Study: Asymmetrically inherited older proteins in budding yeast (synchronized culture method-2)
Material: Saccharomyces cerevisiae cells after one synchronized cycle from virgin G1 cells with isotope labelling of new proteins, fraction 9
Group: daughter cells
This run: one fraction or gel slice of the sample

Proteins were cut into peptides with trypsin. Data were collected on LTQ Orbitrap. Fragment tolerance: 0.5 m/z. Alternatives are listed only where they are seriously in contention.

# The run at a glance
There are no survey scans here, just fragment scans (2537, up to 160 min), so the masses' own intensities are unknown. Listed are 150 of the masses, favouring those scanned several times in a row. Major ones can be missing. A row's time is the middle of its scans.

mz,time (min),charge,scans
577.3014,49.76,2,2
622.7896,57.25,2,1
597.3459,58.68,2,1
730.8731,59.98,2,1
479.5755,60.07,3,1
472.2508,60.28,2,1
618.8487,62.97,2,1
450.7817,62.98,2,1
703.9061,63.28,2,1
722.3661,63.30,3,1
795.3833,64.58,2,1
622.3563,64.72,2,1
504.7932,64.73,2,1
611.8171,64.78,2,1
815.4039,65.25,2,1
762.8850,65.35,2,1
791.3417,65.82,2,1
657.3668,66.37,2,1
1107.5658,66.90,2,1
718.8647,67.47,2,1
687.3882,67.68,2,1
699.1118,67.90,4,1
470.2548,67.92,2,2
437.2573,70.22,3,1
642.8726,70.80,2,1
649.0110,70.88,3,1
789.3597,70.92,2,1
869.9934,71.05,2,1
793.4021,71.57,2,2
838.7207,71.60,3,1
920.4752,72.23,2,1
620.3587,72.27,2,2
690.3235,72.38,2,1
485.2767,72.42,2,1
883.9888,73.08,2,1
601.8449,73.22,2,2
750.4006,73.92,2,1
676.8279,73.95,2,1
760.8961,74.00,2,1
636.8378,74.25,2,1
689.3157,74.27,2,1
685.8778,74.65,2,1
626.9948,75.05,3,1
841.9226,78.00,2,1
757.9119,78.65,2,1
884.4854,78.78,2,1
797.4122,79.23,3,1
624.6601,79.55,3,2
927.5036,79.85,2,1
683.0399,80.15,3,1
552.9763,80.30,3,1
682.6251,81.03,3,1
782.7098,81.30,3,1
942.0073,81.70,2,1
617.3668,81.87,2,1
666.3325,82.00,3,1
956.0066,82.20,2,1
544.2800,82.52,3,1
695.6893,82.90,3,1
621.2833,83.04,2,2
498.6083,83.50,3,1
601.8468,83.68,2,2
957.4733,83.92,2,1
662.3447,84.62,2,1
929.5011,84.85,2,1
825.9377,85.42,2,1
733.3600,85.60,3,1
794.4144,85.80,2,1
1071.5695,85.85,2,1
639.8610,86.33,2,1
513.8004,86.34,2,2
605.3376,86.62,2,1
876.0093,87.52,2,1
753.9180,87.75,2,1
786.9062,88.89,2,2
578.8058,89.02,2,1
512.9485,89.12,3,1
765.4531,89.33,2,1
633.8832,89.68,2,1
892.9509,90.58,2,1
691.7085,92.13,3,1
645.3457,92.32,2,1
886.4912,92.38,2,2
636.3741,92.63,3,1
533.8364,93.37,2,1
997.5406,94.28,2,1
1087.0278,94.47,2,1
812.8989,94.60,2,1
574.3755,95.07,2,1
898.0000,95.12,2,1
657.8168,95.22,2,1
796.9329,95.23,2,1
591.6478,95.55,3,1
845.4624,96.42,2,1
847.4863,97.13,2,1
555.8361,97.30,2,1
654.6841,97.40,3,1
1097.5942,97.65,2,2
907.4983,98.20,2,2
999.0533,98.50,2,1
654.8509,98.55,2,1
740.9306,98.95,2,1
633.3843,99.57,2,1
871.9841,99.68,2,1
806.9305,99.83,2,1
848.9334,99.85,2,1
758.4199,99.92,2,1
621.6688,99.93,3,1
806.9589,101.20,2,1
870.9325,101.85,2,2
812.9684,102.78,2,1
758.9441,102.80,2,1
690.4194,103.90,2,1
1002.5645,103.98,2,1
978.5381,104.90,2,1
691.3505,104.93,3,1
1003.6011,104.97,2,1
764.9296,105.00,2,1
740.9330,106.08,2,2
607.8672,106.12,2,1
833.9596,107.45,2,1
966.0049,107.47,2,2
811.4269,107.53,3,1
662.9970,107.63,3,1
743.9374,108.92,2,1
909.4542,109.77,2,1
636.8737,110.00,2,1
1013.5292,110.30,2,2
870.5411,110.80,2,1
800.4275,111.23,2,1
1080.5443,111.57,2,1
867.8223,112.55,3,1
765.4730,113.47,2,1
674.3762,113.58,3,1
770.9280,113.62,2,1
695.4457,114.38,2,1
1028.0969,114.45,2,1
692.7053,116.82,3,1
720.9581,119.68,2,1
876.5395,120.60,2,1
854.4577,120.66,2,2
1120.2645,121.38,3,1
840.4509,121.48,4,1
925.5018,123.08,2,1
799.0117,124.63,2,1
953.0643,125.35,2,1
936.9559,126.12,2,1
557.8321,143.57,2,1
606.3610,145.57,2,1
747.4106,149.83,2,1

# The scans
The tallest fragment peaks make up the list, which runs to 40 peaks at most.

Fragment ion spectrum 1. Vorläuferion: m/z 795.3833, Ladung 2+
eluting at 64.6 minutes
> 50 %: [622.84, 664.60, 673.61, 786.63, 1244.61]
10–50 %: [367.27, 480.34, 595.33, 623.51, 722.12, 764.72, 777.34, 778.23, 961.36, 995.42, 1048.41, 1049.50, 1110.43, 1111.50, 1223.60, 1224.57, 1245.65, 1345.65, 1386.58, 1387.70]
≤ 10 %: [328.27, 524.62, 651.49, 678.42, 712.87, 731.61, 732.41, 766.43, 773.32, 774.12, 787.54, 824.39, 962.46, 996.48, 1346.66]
Leading candidate: FPTPVSHNDDLYGK [firm]
Protein: Large ribosomal subunit protein uL1A (RPL1A, P0CX43)
Assigned peaks: 328.27: b3-H2O, 367.27: y3, 480.34: y4, 524.62: y9²⁺, 595.33: y5, 622.84: y11²⁺, 664.60: y12-H2O²⁺, 673.61: y12²⁺, 712.87: y13-H2O²⁺, 722.12: y13²⁺, 766.43: b7, 786.63: parent-H2O²⁺, 824.39: y7, 961.36: y8, 962.46: y8+i, 995.42: b9, 996.48: b9+i, 1048.41: y9, 1049.50: y9+i, 1110.43: b10, 1111.50: b10+i, 1223.60: b11, 1224.57: b11+i, 1244.61: y11, 1245.65: y11+i, 1345.65: y12, 1346.66: y12+i, 1386.58: b12, 1387.70: b12+i

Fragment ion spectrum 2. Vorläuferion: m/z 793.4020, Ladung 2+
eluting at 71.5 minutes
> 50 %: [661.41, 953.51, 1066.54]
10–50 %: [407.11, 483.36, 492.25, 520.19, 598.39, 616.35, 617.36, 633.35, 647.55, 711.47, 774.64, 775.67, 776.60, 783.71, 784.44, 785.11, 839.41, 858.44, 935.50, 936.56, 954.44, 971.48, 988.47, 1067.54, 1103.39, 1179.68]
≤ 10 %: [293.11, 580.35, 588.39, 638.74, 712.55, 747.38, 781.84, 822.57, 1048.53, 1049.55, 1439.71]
Leading candidate: YENIINQIDAQHK [firm]
Protein: Protein SSO2 (SSO2, P39926)
Assigned peaks: 293.11: b2, 407.11: b3, 483.36: y4, 492.25: a4, 520.19: b4, 580.35: y5-H2O, 598.39: y5, 616.35: b5-NH3, 633.35: b5, 647.55: y11²⁺, 711.47: y6, 712.55: y6+i, 747.38: b6, 784.44: parent-H2O²⁺, 839.41: y7, 858.44: b7-NH3, 935.50: y8-H2O, 953.51: y8, 954.44: y8+i, 971.48: b8-NH3, 988.47: b8, 1048.53: y9-H2O, 1049.55: y9-NH3, 1066.54: y9, 1067.54: y9+i, 1103.39: b9, 1179.68: y10, 1439.71: b12

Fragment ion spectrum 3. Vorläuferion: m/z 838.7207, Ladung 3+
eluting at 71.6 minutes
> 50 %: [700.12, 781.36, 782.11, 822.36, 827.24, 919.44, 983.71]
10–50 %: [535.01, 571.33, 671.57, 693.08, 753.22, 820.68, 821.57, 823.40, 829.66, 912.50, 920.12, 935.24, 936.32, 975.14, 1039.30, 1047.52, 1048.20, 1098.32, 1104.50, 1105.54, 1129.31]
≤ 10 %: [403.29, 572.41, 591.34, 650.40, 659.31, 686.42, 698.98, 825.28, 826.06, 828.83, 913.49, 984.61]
Leading candidate: EQYQQYIYGC[Carbamidomethyl]IRPEDGHTTR [firm]
Protein: DNA-directed RNA polymerase I subunit RPA190 (RPA190, P10964)
Assigned peaks: 403.29: b3-H2O, 535.01: y9²⁺, 571.33: y5, 572.41: y5+i, 591.34: y10²⁺, 659.31: b5-H2O, 671.57: y11²⁺, 686.42: y6, 698.98: y17³⁺, 700.12: y12²⁺, 753.22: y18³⁺, 781.36: y13²⁺, 822.36: b6-H2O, 823.40: b6-H2O+i, 912.50: y8, 913.49: y8+i, 919.44: y15²⁺, 983.71: y16²⁺, 1047.52: y17²⁺, 1129.31: y18²⁺

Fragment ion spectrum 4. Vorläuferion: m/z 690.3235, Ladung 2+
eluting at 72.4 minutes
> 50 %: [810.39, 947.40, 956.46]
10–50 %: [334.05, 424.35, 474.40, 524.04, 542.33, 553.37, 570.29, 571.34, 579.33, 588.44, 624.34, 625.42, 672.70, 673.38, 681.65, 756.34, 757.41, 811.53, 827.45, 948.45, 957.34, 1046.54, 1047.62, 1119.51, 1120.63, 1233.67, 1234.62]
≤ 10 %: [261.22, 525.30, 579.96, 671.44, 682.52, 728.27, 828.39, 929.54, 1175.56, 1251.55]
Leading candidate: GFEVHWAEYNK [firm]
Protein: ATP-dependent 6-phosphofructokinase subunit alpha (PFK1, P16861)
Assigned peaks: 261.22: y2, 334.05: b3, 424.35: y3, 474.40: y7²⁺, 524.04: y8²⁺, 542.33: a5, 553.37: y4, 570.29: b5, 571.34: b5+i, 579.33: y9-H2O²⁺, 588.44: y9²⁺, 624.34: y5, 625.42: y5+i, 681.65: parent-H2O²⁺, 728.27: a6, 756.34: b6, 757.41: b6+i, 810.39: y6, 811.53: y6+i, 827.45: b7, 828.39: b7+i, 929.54: y7-H2O, 947.40: y7, 948.45: y7+i, 956.46: b8, 957.34: b8+i, 1046.54: y8, 1047.62: y8+i, 1119.51: b9, 1120.63: b9+i, 1175.56: y9, 1233.67: b10, 1234.62: b10+i

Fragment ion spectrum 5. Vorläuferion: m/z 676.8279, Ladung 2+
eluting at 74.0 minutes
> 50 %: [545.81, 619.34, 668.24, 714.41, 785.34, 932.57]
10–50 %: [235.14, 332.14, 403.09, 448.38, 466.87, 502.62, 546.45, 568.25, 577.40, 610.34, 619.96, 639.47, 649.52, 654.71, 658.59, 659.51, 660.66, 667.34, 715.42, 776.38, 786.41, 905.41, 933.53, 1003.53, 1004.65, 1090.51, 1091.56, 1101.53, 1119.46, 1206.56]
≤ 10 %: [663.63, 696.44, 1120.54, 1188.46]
Leading candidate: DFSAFAHETISK [firm]
Protein: Nucleolar pre-ribosomal-associated protein 1 (URB1, P34241)
Assigned peaks: 235.14: a2, 332.14: b3-H2O, 403.09: b4-H2O, 448.38: y4, 466.87: y8²⁺, 502.62: y9²⁺, 545.81: y10²⁺, 568.25: b5, 577.40: y5, 619.34: y11²⁺, 639.47: b6, 668.24: parent-H2O²⁺, 696.44: y6-H2O, 714.41: y6, 715.42: y6+i, 776.38: b7, 785.34: y7, 786.41: y7+i, 905.41: b8, 932.57: y8, 933.53: y8+i, 1003.53: y9, 1004.65: y9+i, 1090.51: y10, 1091.56: y10+i, 1101.53: b10-H2O, 1119.46: b10, 1120.54: b10+i, 1188.46: b11-H2O, 1206.56: b11

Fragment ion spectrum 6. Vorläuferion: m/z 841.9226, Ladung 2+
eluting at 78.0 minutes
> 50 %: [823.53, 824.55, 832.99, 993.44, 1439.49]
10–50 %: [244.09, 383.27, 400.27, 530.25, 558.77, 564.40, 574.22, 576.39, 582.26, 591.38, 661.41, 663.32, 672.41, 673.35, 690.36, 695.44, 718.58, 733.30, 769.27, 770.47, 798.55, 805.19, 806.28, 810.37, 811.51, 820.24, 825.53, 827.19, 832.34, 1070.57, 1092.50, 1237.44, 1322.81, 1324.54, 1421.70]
Leading candidate: QLYSVVFQGSQSDPK [firm]
Protein: Carnitine O-acetyltransferase, mitochondrial (CAT2, P32796)
Assigned peaks: 244.09: y2, 574.22: y5 or b5-NH3, 591.38: b5, 661.41: y6, 672.41: b6-H2O, 673.35: b6-NH3, 690.36: b6, 832.99: parent-H2O²⁺, 993.44: y9, 1092.50: y10, 1324.54: b12, 1421.70: b13-H2O, 1439.49: b13

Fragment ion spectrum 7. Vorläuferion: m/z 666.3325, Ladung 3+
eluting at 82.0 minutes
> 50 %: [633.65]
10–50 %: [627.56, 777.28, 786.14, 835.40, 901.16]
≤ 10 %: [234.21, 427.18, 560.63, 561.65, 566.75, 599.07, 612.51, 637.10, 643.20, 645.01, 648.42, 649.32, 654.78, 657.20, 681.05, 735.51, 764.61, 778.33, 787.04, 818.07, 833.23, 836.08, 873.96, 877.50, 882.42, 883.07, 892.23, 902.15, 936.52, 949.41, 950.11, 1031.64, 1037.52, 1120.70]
Leading candidate: VPMVPIHWTNSSEGIDSK [firm]
Protein: GTP cyclohydrolase-2 (RIB1, P38066)
Assigned peaks: 234.21: y2, 427.18: b4, 612.51: y11²⁺, 627.56: y17-H2O³⁺, 633.65: y17³⁺, 648.42: y6, 649.32: y6+i, 681.05: y12²⁺, 735.51: y7, 777.28: y14-H2O²⁺ or y14-NH3²⁺, 786.14: y14²⁺, 835.40: y15²⁺, 882.42: b16²⁺, 901.16: y16²⁺, 936.52: y9, 949.41: y17²⁺, 1037.52: y10

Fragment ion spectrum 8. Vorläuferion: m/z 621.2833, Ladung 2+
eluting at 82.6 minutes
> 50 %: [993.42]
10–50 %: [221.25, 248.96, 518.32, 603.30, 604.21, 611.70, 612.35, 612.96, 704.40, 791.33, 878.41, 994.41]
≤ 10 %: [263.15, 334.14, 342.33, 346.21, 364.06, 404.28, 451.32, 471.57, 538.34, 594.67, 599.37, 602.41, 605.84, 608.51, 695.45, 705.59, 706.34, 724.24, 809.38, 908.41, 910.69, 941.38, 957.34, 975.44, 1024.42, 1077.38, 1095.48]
Leading candidate: TFDSSWNWAK [firm]
Protein: Fatty acid synthase subunit alpha (FAS2, P19097)
Assigned peaks: 221.25: a2, 248.96: b2, 346.21: b3-H2O, 364.06: b3, 404.28: y3, 451.32: b4, 518.32: y4, 538.34: b5, 612.35: parent-H2O²⁺, 704.40: y5, 705.59: y5+i, 724.24: b6, 791.33: y6, 878.41: y7, 975.44: y8-H2O, 993.42: y8, 994.41: y8+i, 1024.42: b8, 1077.38: b9-H2O, 1095.48: b9

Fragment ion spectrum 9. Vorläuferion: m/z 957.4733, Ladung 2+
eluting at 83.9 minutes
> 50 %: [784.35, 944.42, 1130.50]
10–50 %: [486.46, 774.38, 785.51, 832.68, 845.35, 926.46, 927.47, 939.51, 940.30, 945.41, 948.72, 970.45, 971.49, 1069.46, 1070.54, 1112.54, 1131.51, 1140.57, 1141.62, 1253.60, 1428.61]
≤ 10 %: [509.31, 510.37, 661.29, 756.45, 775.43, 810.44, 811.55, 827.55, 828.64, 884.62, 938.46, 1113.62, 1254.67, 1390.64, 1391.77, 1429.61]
Leading candidate: YSTGDHLAVWPSNPLEK [firm]
Protein: NADPH--cytochrome P450 reductase (NCP1, P16603)
Assigned peaks: 661.29: b6, 756.45: b7-H2O, 774.38: b7, 775.43: b7+i, 784.35: y7, 785.51: y7+i, 832.68: y15²⁺, 845.35: b8, 884.62: b16²⁺, 926.46: b9-H2O, 927.47: b9-H2O+i, 944.42: b9, 945.41: b9+i, 948.72: parent-H2O²⁺, 970.45: y8, 971.49: y8+i, 1069.46: y9, 1070.54: y9+i, 1112.54: b10-H2O, 1113.62: b10-H2O+i, 1130.50: b10, 1131.51: b10+i, 1140.57: y10, 1141.62: y10+i, 1253.60: y11, 1254.67: y11+i, 1390.64: y12, 1391.77: y12+i, 1428.61: b13, 1429.61: b13+i

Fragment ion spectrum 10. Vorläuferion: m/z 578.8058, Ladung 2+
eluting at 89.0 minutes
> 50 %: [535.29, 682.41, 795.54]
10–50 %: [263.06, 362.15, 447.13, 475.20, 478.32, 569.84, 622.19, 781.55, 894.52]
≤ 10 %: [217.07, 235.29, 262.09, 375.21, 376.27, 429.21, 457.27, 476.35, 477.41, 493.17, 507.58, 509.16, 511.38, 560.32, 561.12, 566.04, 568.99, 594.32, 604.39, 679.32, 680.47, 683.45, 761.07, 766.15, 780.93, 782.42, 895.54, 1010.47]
Leading candidate: FDVIFGPAYK [firm]
Protein: Orotate phosphoribosyltransferase 1 (URA5, P13298) (or a close relative)
Assigned peaks: 263.06: b2, 362.15: b3, 447.13: a4, 457.27: b4-H2O, 475.20: b4, 476.35: b4+i, 478.32: y4, 535.29: y5, 569.84: parent-H2O²⁺, 594.32: a5, 604.39: b5-H2O, 622.19: b5, 679.32: b6, 682.41: y6, 683.45: y6+i, 795.54: y7, 894.52: y8, 895.54: y8+i, 1010.47: b9

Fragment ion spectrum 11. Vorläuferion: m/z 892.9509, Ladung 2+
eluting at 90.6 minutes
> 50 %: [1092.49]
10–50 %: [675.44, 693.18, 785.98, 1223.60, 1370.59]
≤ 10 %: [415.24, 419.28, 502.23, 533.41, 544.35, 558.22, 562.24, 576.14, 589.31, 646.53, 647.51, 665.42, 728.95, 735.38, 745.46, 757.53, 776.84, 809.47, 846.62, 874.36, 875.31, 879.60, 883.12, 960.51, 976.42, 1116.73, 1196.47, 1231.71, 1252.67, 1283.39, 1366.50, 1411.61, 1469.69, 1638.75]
Leading candidate: TDVVFMPVSGYSGANLK [firm]
Protein: Eukaryotic peptide chain release factor GTP-binding subunit (SUP35, P05453)
Assigned peaks: 415.24: b4, 502.23: y5, 544.35: b5-H2O, 562.24: b5, 589.31: y6, 665.42: a6, 675.44: b6-H2O, 693.18: b6, 809.47: y8, 976.42: b9, 1092.49: y11, 1196.47: b11, 1223.60: y12, 1370.59: y13, 1411.61: b14, 1469.69: y14, 1638.75: b16

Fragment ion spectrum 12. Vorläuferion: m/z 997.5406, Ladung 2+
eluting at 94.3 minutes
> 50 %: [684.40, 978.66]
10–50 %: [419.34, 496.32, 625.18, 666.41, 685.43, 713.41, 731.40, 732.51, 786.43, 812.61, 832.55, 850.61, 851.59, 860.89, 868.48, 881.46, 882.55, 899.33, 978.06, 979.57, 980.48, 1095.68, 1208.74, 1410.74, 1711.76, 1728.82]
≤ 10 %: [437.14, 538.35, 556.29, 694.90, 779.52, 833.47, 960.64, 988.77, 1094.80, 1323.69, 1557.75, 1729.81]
Leading candidate: C[Carbamidomethyl]IYFSDIVPSK[Label:13C(6)]PLSDLK[Label:13C(6)] [firm]
Protein: Alpha-1,2-mannosyltransferase MNN5 (MNN5, P46982)
Assigned peaks: 437.14: b3, 556.29: a4, 779.52: y14²⁺, 786.43: b6, 812.61: y7, 860.89: y15²⁺, 881.46: b7-H2O or y8-H2O, 882.55: y8-NH3, 899.33: b7, 988.77: parent-H2O²⁺, 1095.68: y10, 1208.74: y11, 1323.69: y12, 1410.74: y13, 1557.75: y14, 1711.76: b15-NH3, 1728.82: b15, 1729.81: b15+i

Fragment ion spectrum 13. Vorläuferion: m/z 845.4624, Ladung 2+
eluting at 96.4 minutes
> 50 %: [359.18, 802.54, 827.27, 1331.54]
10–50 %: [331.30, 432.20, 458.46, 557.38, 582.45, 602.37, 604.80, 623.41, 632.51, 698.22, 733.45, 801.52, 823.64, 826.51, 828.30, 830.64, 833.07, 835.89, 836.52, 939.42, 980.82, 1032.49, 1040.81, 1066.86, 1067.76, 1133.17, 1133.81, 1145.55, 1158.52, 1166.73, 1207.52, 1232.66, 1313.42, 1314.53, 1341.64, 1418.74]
Leading candidate: NLDTTLYNVVVVSPR [firm]
Protein: External NADH-ubiquinone oxidoreductase 1, mitochondrial (NDE1, P40215)
Assigned peaks: 359.18: y3, 458.46: y4, 557.38: y5, 836.52: parent-H2O²⁺, 1032.49: y9, 1145.55: y10, 1232.66: b11, 1331.54: b12, 1418.74: b13

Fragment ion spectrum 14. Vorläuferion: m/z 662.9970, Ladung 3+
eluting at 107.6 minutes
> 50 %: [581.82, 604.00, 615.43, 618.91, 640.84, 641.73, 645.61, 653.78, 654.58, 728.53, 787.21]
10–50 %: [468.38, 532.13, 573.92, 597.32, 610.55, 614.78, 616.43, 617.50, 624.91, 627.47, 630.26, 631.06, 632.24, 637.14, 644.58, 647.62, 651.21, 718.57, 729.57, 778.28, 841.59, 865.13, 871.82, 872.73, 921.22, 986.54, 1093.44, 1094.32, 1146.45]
Leading candidate: DEGLHTDFAC[Carbamidomethyl]LLFAHLK [firm]
Protein: Ribonucleoside-diphosphate reductase small chain 1 (RNR2, P09938)
Assigned peaks: 468.38: y4, 573.92: b10²⁺, 581.82: y15³⁺, 597.32: y5-H2O, 610.55: y10²⁺, 615.43: y5, 616.43: y5+i, 624.91: y16³⁺, 630.26: b11²⁺, 718.57: y12²⁺, 728.53: y6, 729.57: y6+i, 787.21: y13²⁺, 841.59: y7, 921.22: b16²⁺, 986.54: b9, 1146.45: b10

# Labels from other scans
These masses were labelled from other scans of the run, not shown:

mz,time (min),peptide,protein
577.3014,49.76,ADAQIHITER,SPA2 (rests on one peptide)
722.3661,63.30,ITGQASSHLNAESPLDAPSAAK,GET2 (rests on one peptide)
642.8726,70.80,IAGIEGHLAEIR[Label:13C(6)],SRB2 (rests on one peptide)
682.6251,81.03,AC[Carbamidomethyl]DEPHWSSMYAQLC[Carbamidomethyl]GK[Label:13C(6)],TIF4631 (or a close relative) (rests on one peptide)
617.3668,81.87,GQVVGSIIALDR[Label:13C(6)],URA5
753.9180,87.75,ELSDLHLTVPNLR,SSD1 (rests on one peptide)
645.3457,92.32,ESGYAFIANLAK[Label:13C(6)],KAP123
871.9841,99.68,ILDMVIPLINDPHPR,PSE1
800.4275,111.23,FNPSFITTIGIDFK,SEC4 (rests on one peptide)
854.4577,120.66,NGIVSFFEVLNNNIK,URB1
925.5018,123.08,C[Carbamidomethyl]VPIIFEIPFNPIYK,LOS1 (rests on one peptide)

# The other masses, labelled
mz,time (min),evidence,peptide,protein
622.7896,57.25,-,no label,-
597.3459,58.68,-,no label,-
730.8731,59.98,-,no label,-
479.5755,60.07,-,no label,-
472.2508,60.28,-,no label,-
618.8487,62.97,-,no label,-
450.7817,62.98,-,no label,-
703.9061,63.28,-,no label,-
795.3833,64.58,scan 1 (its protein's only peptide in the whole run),FPTPVSHNDDLYGK,RPL1A (rests on one peptide)
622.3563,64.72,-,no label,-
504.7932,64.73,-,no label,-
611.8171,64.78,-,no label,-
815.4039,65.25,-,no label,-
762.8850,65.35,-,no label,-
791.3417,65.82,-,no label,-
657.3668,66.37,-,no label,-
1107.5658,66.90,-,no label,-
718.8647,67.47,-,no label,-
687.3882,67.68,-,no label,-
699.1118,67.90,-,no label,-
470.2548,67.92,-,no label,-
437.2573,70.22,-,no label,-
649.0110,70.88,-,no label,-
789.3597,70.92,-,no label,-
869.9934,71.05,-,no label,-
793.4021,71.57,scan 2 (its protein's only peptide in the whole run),YENIINQIDAQHK,SSO2 (rests on one peptide)
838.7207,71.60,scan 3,EQYQQYIYGC[Carbamidomethyl]IRPEDGHTTR,RPA190
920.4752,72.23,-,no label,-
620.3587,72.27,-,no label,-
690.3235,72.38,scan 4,GFEVHWAEYNK,PFK1
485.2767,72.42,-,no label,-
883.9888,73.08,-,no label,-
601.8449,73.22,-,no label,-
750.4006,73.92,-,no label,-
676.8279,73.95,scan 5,DFSAFAHETISK,URB1
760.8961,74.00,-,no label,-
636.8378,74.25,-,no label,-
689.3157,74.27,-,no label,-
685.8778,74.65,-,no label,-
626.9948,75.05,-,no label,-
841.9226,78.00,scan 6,QLYSVVFQGSQSDPK,CAT2
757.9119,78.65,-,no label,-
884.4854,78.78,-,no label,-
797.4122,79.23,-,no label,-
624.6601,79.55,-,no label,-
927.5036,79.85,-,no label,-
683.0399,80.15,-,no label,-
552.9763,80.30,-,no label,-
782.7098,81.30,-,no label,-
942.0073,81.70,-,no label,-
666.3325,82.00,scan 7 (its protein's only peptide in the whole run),VPMVPIHWTNSSEGIDSK,RIB1 (rests on one peptide)
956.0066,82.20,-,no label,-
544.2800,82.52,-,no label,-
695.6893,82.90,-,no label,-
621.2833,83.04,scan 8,TFDSSWNWAK,FAS2
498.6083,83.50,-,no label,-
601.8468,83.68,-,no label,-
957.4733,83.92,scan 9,YSTGDHLAVWPSNPLEK,NCP1
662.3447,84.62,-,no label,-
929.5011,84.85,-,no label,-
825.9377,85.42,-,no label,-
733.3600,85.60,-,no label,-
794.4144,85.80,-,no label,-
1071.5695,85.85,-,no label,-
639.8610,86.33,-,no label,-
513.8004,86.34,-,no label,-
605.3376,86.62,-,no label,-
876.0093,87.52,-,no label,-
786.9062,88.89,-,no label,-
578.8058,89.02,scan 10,FDVIFGPAYK,URA5 (or a close relative)
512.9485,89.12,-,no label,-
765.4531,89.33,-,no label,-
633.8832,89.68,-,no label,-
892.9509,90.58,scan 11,TDVVFMPVSGYSGANLK,SUP35
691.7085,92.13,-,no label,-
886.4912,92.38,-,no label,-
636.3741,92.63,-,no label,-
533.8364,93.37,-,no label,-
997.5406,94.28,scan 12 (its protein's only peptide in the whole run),C[Carbamidomethyl]IYFSDIVPSK[Label:13C(6)]PLSDLK[Label:13C(6)],MNN5 (rests on one peptide)
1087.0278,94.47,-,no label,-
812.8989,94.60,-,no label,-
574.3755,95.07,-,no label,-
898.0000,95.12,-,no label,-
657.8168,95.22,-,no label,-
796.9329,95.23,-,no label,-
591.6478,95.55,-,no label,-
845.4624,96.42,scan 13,NLDTTLYNVVVVSPR,NDE1
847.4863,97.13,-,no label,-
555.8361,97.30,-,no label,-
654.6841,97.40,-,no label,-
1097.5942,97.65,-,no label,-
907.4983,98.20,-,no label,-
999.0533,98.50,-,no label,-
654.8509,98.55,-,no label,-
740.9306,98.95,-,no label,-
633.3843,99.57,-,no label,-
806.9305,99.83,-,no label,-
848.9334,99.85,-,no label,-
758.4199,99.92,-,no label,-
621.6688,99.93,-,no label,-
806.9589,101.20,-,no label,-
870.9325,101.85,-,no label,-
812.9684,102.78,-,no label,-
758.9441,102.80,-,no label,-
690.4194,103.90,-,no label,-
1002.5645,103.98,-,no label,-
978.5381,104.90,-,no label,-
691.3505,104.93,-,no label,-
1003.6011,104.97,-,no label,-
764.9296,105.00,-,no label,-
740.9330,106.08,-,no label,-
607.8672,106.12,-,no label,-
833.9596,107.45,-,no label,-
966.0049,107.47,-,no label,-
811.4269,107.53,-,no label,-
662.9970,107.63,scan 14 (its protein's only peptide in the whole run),DEGLHTDFAC[Carbamidomethyl]LLFAHLK,RNR2 (rests on one peptide)
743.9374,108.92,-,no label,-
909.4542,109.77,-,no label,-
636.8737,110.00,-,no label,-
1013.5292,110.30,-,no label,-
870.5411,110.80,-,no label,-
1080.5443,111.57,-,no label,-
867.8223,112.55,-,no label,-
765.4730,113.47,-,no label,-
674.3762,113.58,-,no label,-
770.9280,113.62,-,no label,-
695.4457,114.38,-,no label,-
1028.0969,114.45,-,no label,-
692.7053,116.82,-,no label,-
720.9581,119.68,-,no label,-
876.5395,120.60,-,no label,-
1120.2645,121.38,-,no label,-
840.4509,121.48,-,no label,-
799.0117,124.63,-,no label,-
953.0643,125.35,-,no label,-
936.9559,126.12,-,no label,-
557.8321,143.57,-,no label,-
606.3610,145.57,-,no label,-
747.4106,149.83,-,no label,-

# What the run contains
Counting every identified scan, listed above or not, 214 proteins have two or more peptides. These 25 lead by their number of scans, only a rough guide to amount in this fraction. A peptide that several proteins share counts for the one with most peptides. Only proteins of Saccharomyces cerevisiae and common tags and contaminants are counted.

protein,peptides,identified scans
"Phosphoglycerate kinase (PGK1, P00560)",3,32
"Fructose-bisphosphate aldolase (FBA1, P14540)",5,21
"Pyruvate decarboxylase isozyme 1 (PDC1, P06169)",4,19
"Heat shock protein SSA2 (SSA2, P10592)",5,17
"Fatty acid synthase subunit alpha (FAS2, P19097)",11,15
"Alcohol dehydrogenase 1 (ADH1, P00330)",2,12
"Pyruvate kinase 1 (CDC19, P00549)",7,10
"Glyceraldehyde-3-phosphate dehydrogenase 3 (TDH3, P00359)",2,9
"Elongation factor 2 (EFT1, P32324)",7,8
"Elongation factor 3A (YEF3, P16521)",2,8
"Importin subunit beta-4 (KAP123, P40069)",6,7
"Cystathionine beta-synthase (CYS4, P32582)",5,7
"Import motor subunit, mitochondrial (SSC1, P0CS90)",5,7
"Hexokinase-2 (HXK2, P04807)",3,7
"Enolase 2 (ENO2, P00925)",3,7
"Multifunctional protein URA2 (URA2, P07259)",6,6
"ATP synthase subunit beta, mitochondrial (ATP2, P00830)",6,6
"ATP synthase subunit 5, mitochondrial (ATP5, P09457)",5,6
"ATP-dependent molecular chaperone HSC82 (HSC82, P15108) (or a close relative)",5,6
"Non-selective voltage-gated ion channel 1 (POR1, P04840)",5,6
"DNA-directed RNA polymerase I subunit RPA190 (RPA190, P10964)",4,6
"Magnesium-activated aldehyde dehydrogenase, cytosolic (ALD6, P54115)",4,6
"Eukaryotic peptide chain release factor GTP-binding subunit (SUP35, P05453)",3,6
"Flavohemoprotein (YHB1, P39676)",3,6
"Mannose-1-phosphate guanyltransferase (PSA1, P41940)",3,6